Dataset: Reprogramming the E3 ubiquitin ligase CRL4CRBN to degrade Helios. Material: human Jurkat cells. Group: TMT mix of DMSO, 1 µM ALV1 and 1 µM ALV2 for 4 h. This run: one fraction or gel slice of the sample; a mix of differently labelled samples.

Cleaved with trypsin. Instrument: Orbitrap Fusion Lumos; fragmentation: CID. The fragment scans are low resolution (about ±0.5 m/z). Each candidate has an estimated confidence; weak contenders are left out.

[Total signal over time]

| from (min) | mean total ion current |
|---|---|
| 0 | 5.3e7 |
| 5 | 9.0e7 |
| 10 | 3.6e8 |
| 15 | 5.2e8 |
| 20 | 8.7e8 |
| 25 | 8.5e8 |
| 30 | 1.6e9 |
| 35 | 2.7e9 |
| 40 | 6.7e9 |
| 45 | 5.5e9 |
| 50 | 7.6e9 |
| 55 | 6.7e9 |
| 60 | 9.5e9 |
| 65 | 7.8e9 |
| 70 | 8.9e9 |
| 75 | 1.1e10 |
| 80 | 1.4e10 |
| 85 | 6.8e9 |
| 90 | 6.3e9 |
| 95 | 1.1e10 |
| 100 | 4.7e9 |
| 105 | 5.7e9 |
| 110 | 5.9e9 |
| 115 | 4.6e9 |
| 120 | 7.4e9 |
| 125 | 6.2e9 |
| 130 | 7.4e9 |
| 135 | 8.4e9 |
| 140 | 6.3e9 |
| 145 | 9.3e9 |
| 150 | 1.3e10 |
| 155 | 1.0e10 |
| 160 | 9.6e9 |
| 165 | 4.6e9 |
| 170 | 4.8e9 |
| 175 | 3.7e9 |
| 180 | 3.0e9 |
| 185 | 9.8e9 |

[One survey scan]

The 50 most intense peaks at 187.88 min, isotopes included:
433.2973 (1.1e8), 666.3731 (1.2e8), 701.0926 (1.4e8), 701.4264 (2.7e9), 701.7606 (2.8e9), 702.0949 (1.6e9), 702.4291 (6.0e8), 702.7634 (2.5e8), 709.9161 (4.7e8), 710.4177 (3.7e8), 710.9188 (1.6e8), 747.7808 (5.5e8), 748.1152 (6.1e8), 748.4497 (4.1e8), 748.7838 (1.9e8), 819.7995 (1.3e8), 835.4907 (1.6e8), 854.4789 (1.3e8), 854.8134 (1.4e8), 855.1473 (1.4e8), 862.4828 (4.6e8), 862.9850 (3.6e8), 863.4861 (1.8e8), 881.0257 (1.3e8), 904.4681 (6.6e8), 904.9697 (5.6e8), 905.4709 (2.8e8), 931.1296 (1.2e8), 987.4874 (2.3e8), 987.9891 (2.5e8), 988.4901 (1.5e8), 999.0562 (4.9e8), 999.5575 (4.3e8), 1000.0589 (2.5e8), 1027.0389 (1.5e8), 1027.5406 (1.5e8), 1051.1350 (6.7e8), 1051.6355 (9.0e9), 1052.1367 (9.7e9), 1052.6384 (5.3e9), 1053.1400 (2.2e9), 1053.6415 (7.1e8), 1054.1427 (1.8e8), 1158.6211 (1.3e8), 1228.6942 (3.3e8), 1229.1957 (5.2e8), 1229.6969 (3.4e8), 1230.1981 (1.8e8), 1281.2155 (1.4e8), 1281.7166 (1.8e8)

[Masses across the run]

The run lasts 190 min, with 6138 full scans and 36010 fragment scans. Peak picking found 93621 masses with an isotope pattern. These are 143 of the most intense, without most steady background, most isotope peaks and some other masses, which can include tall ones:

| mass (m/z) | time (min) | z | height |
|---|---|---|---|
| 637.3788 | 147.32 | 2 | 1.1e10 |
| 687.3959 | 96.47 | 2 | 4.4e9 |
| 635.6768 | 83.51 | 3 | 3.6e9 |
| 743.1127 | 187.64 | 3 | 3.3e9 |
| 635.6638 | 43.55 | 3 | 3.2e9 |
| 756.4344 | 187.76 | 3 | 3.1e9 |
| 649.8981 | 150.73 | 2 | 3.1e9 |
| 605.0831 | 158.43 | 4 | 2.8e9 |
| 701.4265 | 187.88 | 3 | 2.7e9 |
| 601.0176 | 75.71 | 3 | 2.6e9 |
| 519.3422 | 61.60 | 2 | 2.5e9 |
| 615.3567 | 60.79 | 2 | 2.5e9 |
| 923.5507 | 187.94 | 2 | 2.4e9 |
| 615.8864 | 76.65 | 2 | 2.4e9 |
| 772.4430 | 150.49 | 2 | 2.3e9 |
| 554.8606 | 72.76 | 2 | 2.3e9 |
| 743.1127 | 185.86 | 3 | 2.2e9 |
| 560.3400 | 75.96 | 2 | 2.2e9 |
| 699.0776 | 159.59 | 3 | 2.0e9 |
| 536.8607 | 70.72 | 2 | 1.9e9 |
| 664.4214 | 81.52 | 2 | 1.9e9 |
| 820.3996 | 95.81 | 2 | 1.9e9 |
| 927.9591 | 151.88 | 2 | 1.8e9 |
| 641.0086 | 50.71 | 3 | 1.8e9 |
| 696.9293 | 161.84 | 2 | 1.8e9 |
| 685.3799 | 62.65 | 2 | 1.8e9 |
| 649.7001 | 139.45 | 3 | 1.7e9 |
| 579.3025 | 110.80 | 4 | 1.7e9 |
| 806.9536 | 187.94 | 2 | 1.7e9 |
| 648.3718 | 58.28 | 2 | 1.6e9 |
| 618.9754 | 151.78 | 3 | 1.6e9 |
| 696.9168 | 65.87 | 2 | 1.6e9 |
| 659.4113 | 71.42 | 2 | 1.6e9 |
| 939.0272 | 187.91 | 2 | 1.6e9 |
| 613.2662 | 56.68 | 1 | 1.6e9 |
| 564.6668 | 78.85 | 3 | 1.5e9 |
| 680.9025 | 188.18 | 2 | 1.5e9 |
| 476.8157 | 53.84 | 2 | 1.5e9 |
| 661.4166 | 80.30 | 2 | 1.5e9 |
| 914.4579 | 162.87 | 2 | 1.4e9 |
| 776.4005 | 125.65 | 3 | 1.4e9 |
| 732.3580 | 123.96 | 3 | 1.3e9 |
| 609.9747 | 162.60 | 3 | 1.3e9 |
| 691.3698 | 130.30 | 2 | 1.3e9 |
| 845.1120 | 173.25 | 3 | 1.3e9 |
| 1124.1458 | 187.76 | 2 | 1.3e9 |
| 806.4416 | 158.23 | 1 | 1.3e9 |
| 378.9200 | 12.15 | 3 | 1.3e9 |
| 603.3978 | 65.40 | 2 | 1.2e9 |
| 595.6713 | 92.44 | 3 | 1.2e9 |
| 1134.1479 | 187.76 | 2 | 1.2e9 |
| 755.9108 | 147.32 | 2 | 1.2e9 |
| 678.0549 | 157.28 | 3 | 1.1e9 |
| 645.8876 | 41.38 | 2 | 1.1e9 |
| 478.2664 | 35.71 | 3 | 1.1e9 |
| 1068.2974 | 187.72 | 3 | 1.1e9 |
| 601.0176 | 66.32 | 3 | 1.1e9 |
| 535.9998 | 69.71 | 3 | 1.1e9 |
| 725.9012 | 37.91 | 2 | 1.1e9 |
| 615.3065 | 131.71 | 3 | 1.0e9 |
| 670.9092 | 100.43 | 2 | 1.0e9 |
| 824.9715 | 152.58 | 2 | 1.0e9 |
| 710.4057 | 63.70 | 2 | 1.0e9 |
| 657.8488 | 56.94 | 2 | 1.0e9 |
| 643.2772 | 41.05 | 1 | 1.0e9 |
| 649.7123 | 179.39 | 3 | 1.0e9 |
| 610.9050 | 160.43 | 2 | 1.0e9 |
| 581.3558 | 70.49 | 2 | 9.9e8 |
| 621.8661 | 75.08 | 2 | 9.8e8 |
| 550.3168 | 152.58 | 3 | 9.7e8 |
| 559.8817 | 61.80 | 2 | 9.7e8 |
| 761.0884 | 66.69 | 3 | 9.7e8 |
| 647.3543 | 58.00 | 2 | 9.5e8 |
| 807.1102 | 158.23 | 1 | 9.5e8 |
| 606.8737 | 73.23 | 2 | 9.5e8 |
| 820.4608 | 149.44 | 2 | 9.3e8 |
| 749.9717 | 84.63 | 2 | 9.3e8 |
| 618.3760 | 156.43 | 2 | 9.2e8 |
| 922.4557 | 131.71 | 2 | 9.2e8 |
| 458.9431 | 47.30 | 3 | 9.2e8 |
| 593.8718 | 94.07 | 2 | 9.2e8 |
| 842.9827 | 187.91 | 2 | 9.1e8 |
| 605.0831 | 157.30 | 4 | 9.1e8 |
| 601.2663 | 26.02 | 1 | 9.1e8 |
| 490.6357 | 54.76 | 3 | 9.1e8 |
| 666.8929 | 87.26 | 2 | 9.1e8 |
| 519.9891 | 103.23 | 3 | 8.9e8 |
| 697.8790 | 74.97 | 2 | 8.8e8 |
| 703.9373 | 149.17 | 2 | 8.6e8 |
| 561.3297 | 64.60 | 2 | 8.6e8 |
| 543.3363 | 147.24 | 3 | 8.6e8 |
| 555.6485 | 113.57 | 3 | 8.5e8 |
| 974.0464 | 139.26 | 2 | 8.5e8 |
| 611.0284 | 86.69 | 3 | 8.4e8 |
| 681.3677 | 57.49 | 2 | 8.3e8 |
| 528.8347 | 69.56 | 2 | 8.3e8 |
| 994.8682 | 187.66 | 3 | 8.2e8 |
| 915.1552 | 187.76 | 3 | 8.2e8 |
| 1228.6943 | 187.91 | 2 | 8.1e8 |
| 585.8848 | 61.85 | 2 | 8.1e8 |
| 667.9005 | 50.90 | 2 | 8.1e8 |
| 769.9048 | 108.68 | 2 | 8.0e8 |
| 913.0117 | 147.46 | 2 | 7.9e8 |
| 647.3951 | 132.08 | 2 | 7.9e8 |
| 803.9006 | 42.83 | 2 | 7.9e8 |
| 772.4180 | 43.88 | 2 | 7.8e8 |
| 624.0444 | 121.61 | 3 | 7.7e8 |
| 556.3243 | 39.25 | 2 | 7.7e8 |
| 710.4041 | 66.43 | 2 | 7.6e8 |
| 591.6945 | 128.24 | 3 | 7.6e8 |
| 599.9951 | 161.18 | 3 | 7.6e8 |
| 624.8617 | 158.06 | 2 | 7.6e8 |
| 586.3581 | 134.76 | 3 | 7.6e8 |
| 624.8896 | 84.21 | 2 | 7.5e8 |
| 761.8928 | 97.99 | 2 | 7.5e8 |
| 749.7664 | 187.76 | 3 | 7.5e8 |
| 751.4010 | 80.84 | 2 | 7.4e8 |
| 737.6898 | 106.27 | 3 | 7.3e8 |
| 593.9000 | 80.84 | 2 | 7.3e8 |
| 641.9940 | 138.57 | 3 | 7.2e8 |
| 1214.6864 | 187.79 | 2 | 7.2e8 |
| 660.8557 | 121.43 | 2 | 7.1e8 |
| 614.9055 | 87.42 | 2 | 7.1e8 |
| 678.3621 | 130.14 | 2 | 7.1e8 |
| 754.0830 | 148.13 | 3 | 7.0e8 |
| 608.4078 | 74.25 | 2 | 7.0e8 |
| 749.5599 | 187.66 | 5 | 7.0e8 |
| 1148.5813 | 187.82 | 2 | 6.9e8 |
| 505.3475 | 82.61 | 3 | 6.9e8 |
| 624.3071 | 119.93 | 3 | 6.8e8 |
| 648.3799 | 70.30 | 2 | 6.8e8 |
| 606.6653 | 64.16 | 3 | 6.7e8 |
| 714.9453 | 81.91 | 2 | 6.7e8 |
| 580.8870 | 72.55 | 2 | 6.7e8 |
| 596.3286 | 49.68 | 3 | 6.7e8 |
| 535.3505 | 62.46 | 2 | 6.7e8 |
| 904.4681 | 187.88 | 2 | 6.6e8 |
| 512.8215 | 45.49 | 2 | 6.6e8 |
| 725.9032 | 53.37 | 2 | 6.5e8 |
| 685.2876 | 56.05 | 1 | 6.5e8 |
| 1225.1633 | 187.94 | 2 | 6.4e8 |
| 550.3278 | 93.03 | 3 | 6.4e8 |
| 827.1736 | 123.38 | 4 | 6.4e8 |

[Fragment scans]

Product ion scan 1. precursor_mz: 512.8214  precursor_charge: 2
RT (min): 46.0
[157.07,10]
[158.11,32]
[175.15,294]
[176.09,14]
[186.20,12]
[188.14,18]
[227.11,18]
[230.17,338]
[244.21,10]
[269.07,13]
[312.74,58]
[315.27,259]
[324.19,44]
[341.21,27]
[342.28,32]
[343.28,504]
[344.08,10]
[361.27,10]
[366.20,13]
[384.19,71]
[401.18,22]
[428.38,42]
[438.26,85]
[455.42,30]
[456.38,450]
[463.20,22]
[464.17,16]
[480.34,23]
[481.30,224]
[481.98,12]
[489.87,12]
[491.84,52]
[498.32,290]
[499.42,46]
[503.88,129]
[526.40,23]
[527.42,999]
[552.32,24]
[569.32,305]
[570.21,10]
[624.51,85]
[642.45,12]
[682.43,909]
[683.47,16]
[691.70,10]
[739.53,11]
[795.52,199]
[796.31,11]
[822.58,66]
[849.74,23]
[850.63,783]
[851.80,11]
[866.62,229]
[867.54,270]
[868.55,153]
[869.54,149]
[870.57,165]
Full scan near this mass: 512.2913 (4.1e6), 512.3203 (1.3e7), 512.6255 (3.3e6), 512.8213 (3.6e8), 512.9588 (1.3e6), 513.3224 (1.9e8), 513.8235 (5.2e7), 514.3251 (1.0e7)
Best hit: [TMT6plex]-IIAPPER
Confidence in the match: 95%
Not ruled out: nothing close
Assignments: b3 (527.42) | y6 (682.43) | b6 (850.63) | b1 (343.28) | b2 (456.38) | y5 (569.32) | y1 (175.15) | y4 (498.32) | a1 (315.27) | y4-NH3 (481.30) | parent-H2O++ (503.88) | b2-H2O (438.26) | b4 (624.51) | y3-NH3 (384.19) | a6 (822.58) | a2 (428.38) | y1-NH3 (158.11) | y5-NH3 (552.32) | y4-H2O (480.34) | y3 (401.18) | y6 iso1 (683.47) | b6 iso1 (851.80) | y5 iso1 (570.21)

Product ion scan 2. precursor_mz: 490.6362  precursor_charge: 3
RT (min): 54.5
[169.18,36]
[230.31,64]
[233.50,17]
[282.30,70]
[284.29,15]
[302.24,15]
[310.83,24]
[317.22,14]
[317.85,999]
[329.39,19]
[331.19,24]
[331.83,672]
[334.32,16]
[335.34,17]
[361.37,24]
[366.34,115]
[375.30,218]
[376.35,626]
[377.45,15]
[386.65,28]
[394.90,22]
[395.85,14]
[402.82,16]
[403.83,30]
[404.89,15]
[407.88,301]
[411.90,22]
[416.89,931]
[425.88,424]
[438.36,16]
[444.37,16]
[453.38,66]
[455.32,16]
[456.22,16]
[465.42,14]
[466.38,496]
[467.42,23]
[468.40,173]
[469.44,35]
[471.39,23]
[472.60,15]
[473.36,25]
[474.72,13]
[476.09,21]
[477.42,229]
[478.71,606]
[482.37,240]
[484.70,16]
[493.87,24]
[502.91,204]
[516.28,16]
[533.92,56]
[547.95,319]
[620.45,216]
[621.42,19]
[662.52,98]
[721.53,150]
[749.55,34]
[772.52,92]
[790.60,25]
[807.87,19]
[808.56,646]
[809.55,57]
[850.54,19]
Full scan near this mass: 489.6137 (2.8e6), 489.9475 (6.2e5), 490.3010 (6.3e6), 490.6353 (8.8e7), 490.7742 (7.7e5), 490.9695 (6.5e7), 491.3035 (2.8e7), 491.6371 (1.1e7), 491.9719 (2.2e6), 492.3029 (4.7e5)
Best hit: [TMT6plex]-VHPVSTMIK[TMT6plex]
Confidence in the match: 99%
Not ruled out: nothing close
Assignments: b6-H2O++ (416.89) | b4++ (331.83) | y5 (808.56) | y1 (376.35) | b2 (466.38) | b6++ (425.88) | b8++ (547.95) | b7-H2O++ (482.37) | b5++ (375.30) | y3 (620.45) | y7++ (502.91) | y4 (721.53) | b5-H2O++ (366.34) | b4 (662.52) | b3++ (282.30) | y5 iso1 (809.55) | b5 (749.55) | y5-H2O (790.60) | y4++ (361.37) | y3++ (310.83) | y7-H2O++ (493.87) | b2 iso1 (467.42) | y2-H2O (471.39) | b6 (850.54) | y3 iso1 (621.42) | y1 iso1 (377.45)

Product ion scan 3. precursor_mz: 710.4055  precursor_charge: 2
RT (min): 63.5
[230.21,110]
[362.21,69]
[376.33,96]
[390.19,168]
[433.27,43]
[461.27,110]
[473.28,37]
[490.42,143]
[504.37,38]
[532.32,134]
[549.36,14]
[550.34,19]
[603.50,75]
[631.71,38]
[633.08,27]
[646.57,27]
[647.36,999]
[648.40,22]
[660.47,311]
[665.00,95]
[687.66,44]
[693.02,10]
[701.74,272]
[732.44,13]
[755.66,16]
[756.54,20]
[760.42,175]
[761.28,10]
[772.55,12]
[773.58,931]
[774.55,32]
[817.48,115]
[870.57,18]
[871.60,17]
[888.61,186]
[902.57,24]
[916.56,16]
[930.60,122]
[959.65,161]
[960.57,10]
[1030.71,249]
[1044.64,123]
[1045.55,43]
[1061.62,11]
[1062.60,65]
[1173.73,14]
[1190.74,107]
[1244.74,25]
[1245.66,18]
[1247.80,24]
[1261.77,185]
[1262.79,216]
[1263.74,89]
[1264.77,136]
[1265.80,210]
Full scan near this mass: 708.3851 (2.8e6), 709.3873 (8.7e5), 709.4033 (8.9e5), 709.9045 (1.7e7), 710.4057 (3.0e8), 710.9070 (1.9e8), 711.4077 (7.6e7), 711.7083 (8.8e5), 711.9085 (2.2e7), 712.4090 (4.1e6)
Best hit: [TMT6plex]-C[Carbamidomethyl]AADLGLNK[TMT6plex]
Confidence in the match: 99%
Not ruled out: nothing close
Assignments: b4 (647.36) | y5 (773.58) | y4 (660.47) | parent-H2O++ (701.74) | y8 (1030.71) | y6 (888.61) | b5 (760.42) | b1 (390.19) | y7 (959.65) | y2 (490.42) | b3 (532.32) | b8 (1044.64) | b7 (930.60) | b6 (817.48) | b2 (461.27) | y1 (376.33) | y3 (603.50) | a1 (362.21) | a2 (433.27) | b8 iso1 (1045.55) | a3 (504.37) | y2-NH3 (473.28) | y5 iso1 (774.55) | a7 (902.57) | b4 iso1 (648.40) | y6-H2O (870.57) | b5 iso1 (761.28) | y7 iso1 (960.57)

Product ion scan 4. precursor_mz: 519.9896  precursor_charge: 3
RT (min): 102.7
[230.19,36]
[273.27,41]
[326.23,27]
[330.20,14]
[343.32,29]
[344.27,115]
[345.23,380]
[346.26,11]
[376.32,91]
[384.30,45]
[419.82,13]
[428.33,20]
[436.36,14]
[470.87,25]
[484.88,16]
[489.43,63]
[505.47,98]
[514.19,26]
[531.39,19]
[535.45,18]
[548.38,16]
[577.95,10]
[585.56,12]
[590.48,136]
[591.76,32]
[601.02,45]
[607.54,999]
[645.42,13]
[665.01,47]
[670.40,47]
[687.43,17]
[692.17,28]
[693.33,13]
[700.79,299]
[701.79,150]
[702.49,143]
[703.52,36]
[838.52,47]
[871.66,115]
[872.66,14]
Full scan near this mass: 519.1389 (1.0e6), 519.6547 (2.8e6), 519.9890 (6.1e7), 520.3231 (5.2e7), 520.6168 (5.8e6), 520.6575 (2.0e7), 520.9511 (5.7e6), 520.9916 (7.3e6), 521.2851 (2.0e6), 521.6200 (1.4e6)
Best hit: [TMT6plex]-DWRPAITIK[TMT6plex]
Confidence in the match: 99%
Not ruled out: nothing close
Assignments: y8++ (607.54) | b1 (345.23) | y3 (590.48) | y6 (871.66) | b3++ (344.27) | y7-H2O++ (505.47) | y1 (376.32) | y2 (489.43) | b3-NH3 (670.40) | b5-NH3 (838.52) | b8++ (591.76) | b5++ (428.33) | b3 (687.43) | y6 iso1 (872.66)

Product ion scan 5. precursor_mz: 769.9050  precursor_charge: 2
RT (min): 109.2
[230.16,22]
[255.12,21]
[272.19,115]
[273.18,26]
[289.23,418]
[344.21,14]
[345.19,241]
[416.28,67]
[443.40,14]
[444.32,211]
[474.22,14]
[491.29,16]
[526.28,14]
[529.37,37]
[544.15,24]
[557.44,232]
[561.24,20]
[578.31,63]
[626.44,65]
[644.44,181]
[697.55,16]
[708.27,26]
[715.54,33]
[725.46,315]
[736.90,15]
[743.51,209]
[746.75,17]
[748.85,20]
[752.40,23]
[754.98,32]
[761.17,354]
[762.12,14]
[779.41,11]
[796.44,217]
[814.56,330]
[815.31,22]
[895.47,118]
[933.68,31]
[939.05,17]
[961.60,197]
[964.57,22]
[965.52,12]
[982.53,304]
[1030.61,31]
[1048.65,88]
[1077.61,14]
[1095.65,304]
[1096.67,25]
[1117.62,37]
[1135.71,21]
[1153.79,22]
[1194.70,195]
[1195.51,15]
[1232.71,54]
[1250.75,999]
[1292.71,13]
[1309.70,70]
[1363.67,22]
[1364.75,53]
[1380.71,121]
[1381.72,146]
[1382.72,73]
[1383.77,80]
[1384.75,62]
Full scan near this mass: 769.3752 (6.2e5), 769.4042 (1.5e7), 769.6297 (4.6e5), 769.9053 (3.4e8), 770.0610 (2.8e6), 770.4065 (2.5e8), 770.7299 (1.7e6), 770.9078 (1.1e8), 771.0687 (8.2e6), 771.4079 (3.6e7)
Best hit: [TMT6plex]-DVLSVAFSSDNR
Confidence in the match: 99%
Not ruled out: nothing close
Assignments: b10 (1250.75) | y2 (289.23) | parent-H2O++ (761.17) | b6 (814.56) | y6 (725.46) | y10 (1095.65) | y9 (982.53) | b1 (345.19) | b3 (557.44) | y7 (796.44) | b2 (444.32) | b5 (743.51) | b7 (961.60) | y11 (1194.70) | b4 (644.44) | y8 (895.47) | y2-NH3 (272.19) | b8 (1048.65) | a2 (416.28) | b4-H2O (626.44) | y5 (578.31) | b10-H2O (1232.71) | b11 (1364.75) | a3 (529.37) | b9-H2O (1117.62) | a5 (715.54) | b8-H2O (1030.61) | a7 (933.68) | y6-NH3 (708.27) | y10 iso1 (1096.67) | y9-H2O (964.57) | b9 (1135.71) | y5-NH3 (561.24) | y4 (491.29) | y11 iso1 (1195.51) | y10-H2O (1077.61)

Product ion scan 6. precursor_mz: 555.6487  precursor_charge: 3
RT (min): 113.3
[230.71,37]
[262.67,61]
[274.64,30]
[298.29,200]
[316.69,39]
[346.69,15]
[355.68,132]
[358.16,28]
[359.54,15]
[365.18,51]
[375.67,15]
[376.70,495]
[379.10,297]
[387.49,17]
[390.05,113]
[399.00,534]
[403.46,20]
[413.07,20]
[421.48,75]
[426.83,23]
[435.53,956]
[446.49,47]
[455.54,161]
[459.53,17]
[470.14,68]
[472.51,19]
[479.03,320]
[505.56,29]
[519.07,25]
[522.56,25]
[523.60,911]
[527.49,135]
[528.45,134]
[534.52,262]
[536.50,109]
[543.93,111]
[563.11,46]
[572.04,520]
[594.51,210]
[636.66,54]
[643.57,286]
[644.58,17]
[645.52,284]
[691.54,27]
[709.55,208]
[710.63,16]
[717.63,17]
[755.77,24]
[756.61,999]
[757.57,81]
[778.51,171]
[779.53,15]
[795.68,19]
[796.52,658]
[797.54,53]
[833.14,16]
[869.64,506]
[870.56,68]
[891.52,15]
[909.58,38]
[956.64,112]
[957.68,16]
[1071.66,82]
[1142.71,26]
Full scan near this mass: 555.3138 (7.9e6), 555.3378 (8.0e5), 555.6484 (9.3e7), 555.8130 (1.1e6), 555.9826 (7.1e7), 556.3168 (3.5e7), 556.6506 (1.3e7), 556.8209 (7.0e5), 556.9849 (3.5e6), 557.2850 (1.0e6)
Best hit: [TMT6plex]-EIGNIISDAM[Oxidation]K[TMT6plex]
Confidence in the match: 99%
Not ruled out: nothing close
Assignments: b5 (756.61) | b6++ (435.53) | y2 (523.60) | y5 (796.52) | y5++ (399.00) | b9++ (572.04) | b6 (869.64) | b7++ (479.03) | b5++ (379.10) | b4 (643.57) | y3 (594.51) | y4 (709.55) | y5-H2O (778.51) | y6++ (455.54) | b8-H2O++ (527.49) | y4++ (355.68) | y5-H2O++ (390.05) | b7 (956.64) | b8++ (536.50) | b8 (1071.66) | b5 iso1 (757.57) | b6 iso1 (870.56) | b7-H2O++ (470.14) | b10-H2O++ (636.66) | y5 iso1 (797.54) | y6-H2O++ (446.49) | b9-H2O++ (563.11) | y6 (909.58) | y4-H2O (691.54) | b9 (1142.71) | b4 iso1 (644.58) | y4 iso1 (710.63) | b7 iso1 (957.68) | y5-H2O iso1 (779.53)

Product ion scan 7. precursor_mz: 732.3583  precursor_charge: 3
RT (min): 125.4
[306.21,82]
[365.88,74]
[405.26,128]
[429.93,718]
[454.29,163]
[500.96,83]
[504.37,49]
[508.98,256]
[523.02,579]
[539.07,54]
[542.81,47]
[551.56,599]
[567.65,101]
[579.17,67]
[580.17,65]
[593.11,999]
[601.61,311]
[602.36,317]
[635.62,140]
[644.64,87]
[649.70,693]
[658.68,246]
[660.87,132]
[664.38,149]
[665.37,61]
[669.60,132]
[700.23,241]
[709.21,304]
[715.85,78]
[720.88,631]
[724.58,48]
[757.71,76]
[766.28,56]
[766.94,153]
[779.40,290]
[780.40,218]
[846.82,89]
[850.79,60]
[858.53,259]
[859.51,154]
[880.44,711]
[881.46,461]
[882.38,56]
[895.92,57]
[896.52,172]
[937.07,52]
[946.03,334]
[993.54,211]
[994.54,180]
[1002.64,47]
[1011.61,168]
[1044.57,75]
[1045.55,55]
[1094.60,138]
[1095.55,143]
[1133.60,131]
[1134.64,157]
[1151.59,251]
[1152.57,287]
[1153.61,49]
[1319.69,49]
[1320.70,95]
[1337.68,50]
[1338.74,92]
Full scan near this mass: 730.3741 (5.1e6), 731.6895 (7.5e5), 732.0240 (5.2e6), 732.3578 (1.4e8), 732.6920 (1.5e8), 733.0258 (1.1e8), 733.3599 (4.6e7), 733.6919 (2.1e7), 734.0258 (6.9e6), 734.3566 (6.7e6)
Best hit: [TMT6plex]-SHFEQWGTLTDC[Carbamidomethyl]VVMR
Confidence in the match: 99%
Not ruled out: nothing close
Assignments: b8-H2O++ (593.11) | b5++ (429.93) | y7 (880.44) | b7++ (551.56) | b6++ (523.02) | y7 iso1 (881.46) | b8++ (601.61) | b10++ (709.21) | y6 (779.40) | b5 (858.53) | y10 (1151.59) | b9++ (658.68) | y8 (993.54) | b2 (454.29) | b5 iso1 (859.51) | y5 (664.38) | y9 (1094.60) | y11++ (669.60) | y10-H2O (1133.60) | y3 (405.26) | y11-NH3 (1320.70) | b12++ (846.82) | y2 (306.21) | b6 (1044.57) | b4++ (365.88) | y5 iso1 (665.37) | b13++ (895.92) | b11++ (766.28) | b6 iso1 (1045.55) | y11 (1337.68) | y11-H2O (1319.69) | y4 (504.37) | y12-H2O++ (724.58)

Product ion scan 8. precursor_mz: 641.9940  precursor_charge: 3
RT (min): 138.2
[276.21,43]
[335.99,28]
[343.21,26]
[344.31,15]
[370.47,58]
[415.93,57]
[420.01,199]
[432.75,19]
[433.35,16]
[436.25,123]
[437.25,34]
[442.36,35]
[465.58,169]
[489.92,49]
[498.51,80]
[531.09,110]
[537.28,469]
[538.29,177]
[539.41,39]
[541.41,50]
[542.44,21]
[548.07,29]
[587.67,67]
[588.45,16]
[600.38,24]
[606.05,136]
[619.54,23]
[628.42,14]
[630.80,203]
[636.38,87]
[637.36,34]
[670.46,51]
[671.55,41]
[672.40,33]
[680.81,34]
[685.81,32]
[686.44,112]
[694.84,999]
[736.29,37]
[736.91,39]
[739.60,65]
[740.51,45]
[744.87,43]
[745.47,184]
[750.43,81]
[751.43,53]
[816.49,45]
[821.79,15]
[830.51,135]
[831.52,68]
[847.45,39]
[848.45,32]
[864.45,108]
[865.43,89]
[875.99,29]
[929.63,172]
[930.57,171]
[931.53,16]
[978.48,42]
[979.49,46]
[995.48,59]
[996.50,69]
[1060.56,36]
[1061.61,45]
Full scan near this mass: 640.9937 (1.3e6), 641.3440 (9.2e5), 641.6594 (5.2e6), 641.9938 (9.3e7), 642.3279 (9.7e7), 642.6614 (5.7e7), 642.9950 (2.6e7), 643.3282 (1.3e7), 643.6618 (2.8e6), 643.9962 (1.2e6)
Best hit: [TMT6plex]-LVVEC[Carbamidomethyl]VMNNVTC[Carbamidomethyl]TR
Confidence in the match: 99%
Not ruled out: nothing close
Assignments: b10++ (694.84) | y4 (537.28) | y4 iso1 (538.29) | b6 (929.63) | b6++ (465.58) | b5 (830.51) | y3 (436.25) | b7++ (531.09) | y7 (864.45) | y5 (636.38) | y6 (750.43) | y8++ (498.51) | b5 iso1 (831.52) | y8 (995.48) | b4 (670.46) | b3 (541.41) | y2 (276.21) | y8-NH3 (978.48) | y7-NH3 (847.45) | b7 (1060.56) | b2 (442.36) | y5 iso1 (637.36) | y3 iso1 (437.25) | b1 (343.21) | b3 iso1 (542.44)

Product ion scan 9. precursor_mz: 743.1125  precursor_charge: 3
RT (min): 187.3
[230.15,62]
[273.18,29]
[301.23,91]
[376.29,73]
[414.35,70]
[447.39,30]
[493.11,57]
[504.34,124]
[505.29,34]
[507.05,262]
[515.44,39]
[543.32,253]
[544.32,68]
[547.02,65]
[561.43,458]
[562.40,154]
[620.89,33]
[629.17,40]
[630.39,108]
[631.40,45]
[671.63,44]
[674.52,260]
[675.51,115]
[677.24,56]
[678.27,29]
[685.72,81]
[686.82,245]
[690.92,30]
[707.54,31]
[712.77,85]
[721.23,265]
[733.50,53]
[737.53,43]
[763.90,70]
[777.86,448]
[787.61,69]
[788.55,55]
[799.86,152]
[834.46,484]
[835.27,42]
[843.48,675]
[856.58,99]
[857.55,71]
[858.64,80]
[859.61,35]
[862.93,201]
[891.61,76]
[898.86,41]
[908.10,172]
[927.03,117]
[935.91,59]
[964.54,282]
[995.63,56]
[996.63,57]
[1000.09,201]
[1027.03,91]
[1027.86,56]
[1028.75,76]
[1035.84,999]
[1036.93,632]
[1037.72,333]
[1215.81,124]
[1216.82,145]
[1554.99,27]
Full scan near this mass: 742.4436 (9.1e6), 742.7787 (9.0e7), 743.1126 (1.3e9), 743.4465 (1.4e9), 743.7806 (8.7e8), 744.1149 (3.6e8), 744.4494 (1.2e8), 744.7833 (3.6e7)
Best hit: [TMT6plex]-ALESPERPFLAILGGAK[TMT6plex]
Confidence in the match: 99%
Not ruled out: nothing close
Assignments: y14++ (843.48) | b13++ (834.46) | y4 (561.43) | b12++ (777.86) | y16++ (964.54) | b11++ (721.23) | b7++ (507.05) | y5 (674.52) | b3 (543.32) | y11++ (686.82) | b14++ (862.93) | y4 iso1 (562.40) | y13++ (799.86) | y10 (1215.81) | y3 (504.34) | y5 iso1 (675.51) | b4 (630.39) | b6 (856.58) | b1 (301.23) | b10++ (685.72) | y7 (858.64) | y1 (376.29) | b2 (414.35) | y6 (787.61) | b3 iso1 (544.32) | b7-NH3 (995.63) | b4 iso1 (631.40) | b9++ (629.17) | a3 (515.44) | y7 iso1 (859.61) | y3 iso1 (505.29) | y2 (447.39) | a1 (273.18)

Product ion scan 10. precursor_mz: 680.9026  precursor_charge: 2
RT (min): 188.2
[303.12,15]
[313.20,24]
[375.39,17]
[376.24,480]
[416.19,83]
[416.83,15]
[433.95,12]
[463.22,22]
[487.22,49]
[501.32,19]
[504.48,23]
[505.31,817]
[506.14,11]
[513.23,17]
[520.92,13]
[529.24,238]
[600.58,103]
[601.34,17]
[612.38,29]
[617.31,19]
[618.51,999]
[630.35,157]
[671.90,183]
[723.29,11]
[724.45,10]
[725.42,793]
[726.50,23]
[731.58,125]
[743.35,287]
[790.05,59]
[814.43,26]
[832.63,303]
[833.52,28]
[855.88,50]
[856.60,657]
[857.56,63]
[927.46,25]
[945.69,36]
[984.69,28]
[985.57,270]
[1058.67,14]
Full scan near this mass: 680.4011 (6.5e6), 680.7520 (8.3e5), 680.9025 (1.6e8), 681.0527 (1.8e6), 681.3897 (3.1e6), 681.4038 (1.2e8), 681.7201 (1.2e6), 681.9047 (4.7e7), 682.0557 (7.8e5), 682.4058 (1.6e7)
Best hit: [Acetyl]-MELITILEK[TMT6plex]
Confidence in the match: 99%
Not ruled out: nothing close
Assignments: y3 (618.51) | y2 (505.31) | b6-H2O (725.42) | b7 (856.60) | y1 (376.24) | y5 (832.63) | b6 (743.35) | b8 (985.57) | b4 (529.24) | parent-H2O++ (671.90) | b5 (630.35) | y4 (731.58) | y3-H2O (600.58) | b3 (416.19) | b7 iso1 (857.56) | y2-H2O (487.22) | y6 (945.69) | b5-H2O (612.38) | y5 iso1 (833.52) | y5-H2O (814.43) | y6-H2O (927.46) | b6-H2O iso1 (726.50) | y2 iso1 (506.14)

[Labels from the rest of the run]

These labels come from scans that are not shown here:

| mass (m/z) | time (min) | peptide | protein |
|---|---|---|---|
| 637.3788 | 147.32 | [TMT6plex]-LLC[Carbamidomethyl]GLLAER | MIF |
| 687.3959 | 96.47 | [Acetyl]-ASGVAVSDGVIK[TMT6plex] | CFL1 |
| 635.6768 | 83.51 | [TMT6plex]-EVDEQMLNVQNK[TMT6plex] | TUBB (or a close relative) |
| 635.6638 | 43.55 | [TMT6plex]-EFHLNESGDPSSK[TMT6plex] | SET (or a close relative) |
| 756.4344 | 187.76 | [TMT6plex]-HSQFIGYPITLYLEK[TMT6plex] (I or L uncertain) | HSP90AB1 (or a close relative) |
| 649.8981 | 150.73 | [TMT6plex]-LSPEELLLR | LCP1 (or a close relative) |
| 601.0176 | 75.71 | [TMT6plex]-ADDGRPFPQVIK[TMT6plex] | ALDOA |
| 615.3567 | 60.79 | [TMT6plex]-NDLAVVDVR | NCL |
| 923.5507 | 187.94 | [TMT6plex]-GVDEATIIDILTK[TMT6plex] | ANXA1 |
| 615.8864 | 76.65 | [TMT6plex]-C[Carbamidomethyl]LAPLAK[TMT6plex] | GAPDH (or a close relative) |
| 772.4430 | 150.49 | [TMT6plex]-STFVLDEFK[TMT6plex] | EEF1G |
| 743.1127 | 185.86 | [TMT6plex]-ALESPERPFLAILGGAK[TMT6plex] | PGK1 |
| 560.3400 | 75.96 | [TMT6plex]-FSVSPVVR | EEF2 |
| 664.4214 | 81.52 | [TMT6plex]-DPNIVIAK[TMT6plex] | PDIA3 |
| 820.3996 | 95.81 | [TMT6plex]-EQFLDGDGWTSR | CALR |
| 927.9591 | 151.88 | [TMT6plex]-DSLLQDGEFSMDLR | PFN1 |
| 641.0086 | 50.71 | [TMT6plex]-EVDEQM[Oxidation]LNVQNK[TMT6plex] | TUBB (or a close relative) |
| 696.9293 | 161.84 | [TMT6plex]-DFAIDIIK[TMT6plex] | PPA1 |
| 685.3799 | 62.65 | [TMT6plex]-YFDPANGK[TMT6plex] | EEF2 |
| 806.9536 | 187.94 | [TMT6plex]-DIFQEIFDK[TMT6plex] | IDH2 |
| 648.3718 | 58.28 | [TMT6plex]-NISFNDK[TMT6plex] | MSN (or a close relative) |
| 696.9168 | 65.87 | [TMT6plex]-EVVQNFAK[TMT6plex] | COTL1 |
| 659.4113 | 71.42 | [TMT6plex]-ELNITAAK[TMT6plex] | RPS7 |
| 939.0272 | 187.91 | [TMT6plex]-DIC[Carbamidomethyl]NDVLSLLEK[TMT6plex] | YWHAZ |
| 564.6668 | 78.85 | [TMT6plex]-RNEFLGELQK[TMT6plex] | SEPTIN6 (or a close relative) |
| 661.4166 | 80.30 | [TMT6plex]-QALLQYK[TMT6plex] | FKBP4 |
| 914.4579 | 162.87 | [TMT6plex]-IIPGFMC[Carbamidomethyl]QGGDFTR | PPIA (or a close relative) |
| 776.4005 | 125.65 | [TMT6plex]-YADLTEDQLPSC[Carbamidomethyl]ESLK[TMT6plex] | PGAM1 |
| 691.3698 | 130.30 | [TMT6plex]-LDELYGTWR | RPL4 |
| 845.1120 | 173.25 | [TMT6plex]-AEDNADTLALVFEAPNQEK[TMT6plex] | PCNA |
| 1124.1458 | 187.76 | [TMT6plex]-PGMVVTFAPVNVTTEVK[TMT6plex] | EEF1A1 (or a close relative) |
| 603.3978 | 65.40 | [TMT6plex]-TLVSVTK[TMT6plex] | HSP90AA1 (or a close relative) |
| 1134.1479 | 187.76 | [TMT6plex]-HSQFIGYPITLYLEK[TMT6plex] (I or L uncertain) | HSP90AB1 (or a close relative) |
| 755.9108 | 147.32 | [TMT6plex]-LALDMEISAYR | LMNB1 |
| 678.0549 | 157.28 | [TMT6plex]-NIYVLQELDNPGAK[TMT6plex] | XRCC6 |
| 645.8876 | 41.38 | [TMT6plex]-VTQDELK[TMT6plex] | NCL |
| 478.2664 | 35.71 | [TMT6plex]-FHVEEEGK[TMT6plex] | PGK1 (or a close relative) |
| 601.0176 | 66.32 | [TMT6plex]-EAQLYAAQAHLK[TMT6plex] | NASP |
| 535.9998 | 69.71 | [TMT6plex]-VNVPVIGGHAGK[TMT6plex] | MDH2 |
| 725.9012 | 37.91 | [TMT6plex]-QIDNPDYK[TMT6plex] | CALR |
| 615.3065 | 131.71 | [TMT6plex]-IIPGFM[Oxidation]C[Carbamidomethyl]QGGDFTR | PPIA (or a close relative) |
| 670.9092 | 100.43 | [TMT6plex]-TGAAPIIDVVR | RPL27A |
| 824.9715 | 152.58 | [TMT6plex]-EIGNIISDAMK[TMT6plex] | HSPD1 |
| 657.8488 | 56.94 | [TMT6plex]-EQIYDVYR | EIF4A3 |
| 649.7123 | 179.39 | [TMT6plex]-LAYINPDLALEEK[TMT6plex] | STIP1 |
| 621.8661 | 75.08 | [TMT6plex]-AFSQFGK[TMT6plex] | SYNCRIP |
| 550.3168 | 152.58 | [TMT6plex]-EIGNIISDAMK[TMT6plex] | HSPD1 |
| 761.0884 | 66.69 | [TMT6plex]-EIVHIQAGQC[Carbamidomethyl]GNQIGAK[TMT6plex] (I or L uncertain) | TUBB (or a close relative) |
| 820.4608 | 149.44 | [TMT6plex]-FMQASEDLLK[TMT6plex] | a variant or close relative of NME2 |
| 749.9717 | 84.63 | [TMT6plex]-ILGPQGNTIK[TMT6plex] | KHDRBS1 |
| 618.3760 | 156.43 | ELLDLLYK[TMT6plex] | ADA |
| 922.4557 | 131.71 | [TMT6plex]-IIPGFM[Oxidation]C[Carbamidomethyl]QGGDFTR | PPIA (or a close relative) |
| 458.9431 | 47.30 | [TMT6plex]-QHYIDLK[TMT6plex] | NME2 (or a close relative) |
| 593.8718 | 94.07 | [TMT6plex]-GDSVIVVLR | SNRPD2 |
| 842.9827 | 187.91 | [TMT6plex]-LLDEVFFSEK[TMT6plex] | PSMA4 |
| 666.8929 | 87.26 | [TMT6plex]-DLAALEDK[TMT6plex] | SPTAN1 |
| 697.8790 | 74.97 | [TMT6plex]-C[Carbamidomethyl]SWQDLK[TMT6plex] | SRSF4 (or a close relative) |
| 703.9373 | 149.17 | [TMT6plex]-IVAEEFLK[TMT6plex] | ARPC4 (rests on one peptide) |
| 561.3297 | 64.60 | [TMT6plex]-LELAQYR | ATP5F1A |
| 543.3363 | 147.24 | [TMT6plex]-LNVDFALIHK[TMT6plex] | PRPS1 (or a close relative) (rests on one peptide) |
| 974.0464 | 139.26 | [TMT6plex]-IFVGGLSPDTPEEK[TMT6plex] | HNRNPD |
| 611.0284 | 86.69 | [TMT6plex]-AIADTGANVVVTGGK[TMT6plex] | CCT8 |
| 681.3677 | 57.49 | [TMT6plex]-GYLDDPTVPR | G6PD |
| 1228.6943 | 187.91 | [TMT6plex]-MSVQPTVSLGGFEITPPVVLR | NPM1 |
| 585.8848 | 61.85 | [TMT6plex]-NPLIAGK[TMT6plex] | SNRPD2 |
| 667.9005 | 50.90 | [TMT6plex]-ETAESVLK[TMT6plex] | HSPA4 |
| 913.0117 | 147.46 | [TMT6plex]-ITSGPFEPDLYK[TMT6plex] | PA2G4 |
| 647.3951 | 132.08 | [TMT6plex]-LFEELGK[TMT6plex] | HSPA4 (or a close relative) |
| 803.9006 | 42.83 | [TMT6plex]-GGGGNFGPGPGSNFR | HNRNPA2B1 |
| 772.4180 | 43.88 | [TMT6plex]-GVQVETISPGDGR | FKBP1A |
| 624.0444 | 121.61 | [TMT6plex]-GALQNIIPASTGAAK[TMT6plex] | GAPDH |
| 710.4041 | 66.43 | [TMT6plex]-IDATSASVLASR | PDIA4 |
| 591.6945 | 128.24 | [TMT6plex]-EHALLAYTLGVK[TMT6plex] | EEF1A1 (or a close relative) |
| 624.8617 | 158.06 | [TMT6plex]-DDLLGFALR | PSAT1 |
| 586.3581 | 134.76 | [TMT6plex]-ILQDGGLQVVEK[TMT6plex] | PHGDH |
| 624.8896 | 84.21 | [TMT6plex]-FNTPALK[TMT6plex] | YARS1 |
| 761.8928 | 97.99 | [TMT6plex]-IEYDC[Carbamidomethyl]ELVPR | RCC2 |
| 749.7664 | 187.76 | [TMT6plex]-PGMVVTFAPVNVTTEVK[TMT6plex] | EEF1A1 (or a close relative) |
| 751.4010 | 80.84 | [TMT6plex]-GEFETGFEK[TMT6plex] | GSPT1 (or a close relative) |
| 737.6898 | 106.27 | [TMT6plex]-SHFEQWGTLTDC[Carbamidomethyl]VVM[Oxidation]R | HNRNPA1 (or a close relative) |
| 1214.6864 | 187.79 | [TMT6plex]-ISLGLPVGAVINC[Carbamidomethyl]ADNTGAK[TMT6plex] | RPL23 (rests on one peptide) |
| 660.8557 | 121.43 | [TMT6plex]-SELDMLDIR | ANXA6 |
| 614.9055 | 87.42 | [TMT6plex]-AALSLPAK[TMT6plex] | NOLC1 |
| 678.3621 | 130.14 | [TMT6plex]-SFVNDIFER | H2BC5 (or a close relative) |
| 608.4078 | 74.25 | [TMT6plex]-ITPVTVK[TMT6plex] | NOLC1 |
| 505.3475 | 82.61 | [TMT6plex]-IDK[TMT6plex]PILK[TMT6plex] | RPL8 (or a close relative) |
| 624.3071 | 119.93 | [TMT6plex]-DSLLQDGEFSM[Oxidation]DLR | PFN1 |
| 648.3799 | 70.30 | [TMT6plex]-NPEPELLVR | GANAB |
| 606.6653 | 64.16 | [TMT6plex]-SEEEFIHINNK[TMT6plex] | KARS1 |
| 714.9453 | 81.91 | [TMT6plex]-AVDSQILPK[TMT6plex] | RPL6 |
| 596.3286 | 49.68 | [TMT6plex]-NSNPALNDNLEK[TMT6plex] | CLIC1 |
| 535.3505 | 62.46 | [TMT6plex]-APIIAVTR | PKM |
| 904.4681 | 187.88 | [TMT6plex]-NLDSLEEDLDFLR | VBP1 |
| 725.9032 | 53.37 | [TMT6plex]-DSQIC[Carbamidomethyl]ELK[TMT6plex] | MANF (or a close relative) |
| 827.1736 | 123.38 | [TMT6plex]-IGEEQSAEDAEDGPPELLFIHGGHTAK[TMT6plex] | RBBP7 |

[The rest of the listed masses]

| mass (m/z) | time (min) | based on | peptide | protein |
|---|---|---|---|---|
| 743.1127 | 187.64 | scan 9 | [TMT6plex]-ALESPERPFLAILGGAK[TMT6plex] | PGK1 |
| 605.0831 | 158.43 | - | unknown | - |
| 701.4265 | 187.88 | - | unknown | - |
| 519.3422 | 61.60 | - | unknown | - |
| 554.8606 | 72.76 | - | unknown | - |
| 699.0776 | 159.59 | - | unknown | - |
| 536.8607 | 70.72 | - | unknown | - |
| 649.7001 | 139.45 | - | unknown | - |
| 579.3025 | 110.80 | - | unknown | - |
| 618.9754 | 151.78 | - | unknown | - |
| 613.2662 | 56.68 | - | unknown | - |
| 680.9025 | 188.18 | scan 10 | [Acetyl]-MELITILEK[TMT6plex] | KPNB1 |
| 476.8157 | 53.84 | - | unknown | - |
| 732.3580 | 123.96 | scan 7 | [TMT6plex]-SHFEQWGTLTDC[Carbamidomethyl]VVMR | HNRNPA1 (or a close relative) |
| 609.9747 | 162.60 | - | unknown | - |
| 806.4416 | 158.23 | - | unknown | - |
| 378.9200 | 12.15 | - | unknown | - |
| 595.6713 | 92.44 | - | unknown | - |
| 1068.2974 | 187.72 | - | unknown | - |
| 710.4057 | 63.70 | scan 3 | [TMT6plex]-C[Carbamidomethyl]AADLGLNK[TMT6plex] | HINT1 |
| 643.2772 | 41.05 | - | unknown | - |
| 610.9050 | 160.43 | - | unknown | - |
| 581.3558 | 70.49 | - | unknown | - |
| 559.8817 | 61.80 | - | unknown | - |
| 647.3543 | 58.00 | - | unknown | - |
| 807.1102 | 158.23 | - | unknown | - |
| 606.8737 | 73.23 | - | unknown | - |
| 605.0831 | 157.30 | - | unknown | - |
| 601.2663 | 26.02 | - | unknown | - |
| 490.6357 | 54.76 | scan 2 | [TMT6plex]-VHPVSTMIK[TMT6plex] | LDHA |
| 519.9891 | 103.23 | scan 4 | [TMT6plex]-DWRPAITIK[TMT6plex] | UBE2I |
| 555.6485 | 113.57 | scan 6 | [TMT6plex]-EIGNIISDAM[Oxidation]K[TMT6plex] | HSPD1 |
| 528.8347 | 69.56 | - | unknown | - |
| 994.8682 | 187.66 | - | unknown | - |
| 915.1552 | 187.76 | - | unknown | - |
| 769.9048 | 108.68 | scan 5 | [TMT6plex]-DVLSVAFSSDNR | RACK1 |
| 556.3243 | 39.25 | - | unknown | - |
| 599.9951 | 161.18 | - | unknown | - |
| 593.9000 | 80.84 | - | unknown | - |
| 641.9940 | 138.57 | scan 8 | [TMT6plex]-LVVEC[Carbamidomethyl]VMNNVTC[Carbamidomethyl]TR | FABP5 |
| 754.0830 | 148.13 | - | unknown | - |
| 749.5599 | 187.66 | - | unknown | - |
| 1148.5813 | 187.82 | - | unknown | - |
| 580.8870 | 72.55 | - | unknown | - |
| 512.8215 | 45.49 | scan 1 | [TMT6plex]-IIAPPER | ACTG1 (or a close relative) |
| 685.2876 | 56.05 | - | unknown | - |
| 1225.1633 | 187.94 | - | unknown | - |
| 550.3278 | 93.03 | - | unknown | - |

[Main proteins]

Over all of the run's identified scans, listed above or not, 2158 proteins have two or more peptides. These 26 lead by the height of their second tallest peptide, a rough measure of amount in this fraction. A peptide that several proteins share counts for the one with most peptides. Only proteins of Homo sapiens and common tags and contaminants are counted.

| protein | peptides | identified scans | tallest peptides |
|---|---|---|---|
| Profilin-1 (PFN1, P07737) | 10 | 100 | 9.0e9 1.8e9 1.4e8 |
| Elongation factor 2 (EEF2, P13639) | 13 | 23 | 2.2e9 1.8e9 5.2e8 |
| Elongation factor 1-alpha 1 (EEF1A1, P68104) (or a close relative) | 16 | 60 | 4.0e9 1.3e9 7.6e8 |
| Calreticulin (CALR, P27797) | 11 | 24 | 1.9e9 1.1e9 2.3e7 |
| Phosphoglycerate kinase 1 (PGK1, P00558) | 10 | 19 | 3.3e9 1.1e9 1.6e7 |
| Nucleolin (NCL, P19338) | 10 | 16 | 2.5e9 1.1e9 5.6e8 |
| Tubulin beta chain (TUBB, P07437) | 23 | 97 | 3.6e9 9.7e8 2.7e8 |
| Nucleoside diphosphate kinase B (NME2, P22392) (or a close relative) | 6 | 29 | 9.3e8 9.2e8 2.1e7 |
| Stress-induced-phosphoprotein 1 (STIP1, P31948) | 11 | 44 | 1.0e9 8.8e8 2.5e8 |
| Small nuclear ribonucleoprotein Sm D2 (SNRPD2, P62316) | 5 | 9 | 9.2e8 8.1e8 7.3e6 |
| Heat shock 70 kDa protein 4 (HSPA4, P34932) | 16 | 25 | 8.1e8 7.9e8 3.2e8 |
| Glyceraldehyde-3-phosphate dehydrogenase (GAPDH, P04406) | 17 | 34 | 2.4e9 7.7e8 4.9e8 |
| T-complex protein 1 subunit theta (CCT8, P50990) | 12 | 25 | 8.4e8 7.6e8 4.9e8 |
| Histone H2B type 1-D (H2BC5, P58876) (or a close relative) | 7 | 13 | 1.4e9 7.1e8 4.1e8 |
| Nucleolar and coiled-body phosphoprotein 1 (NOLC1, Q14978) | 8 | 12 | 7.1e8 7.0e8 7.2e7 |
| Pyruvate kinase PKM (PKM, P14618) | 20 | 41 | 6.7e8 6.3e8 2.4e8 |
| Large ribosomal subunit protein uL4 (RPL4, P36578) | 7 | 11 | 1.3e9 5.9e8 1.0e8 |
| Elongation factor 1-gamma (EEF1G, P26641) | 5 | 16 | 2.3e9 5.5e8 3.1e8 |
| Protein RCC2 (RCC2, Q9P258) | 9 | 40 | 7.5e8 5.3e8 1.6e8 |
| Small ribosomal subunit protein RACK1 (RACK1, P63244) | 7 | 23 | 8.0e8 4.8e8 2.2e7 |
| 14-3-3 protein zeta/delta (YWHAZ, P63104) | 6 | 17 | 1.6e9 4.7e8 3.1e8 |
| Importin subunit beta-1 (KPNB1, Q14974) | 6 | 16 | 1.5e9 4.7e8 1.8e8 |
| Aspartate--tRNA ligase, cytoplasmic (DARS1, P14868) | 3 | 4 | 4.7e8 4.5e8 2.0e6 |
| Cofilin-1 (CFL1, P23528) | 5 | 22 | 4.4e9 4.4e8 1.8e8 |
| 26S proteasome non-ATPase regulatory subunit 3 (PSMD3, O43242) | 5 | 8 | 4.5e8 4.4e8 2.9e7 |
| Nuclear autoantigenic sperm protein (NASP, P49321) | 7 | 14 | 1.1e9 4.3e8 2.5e8 |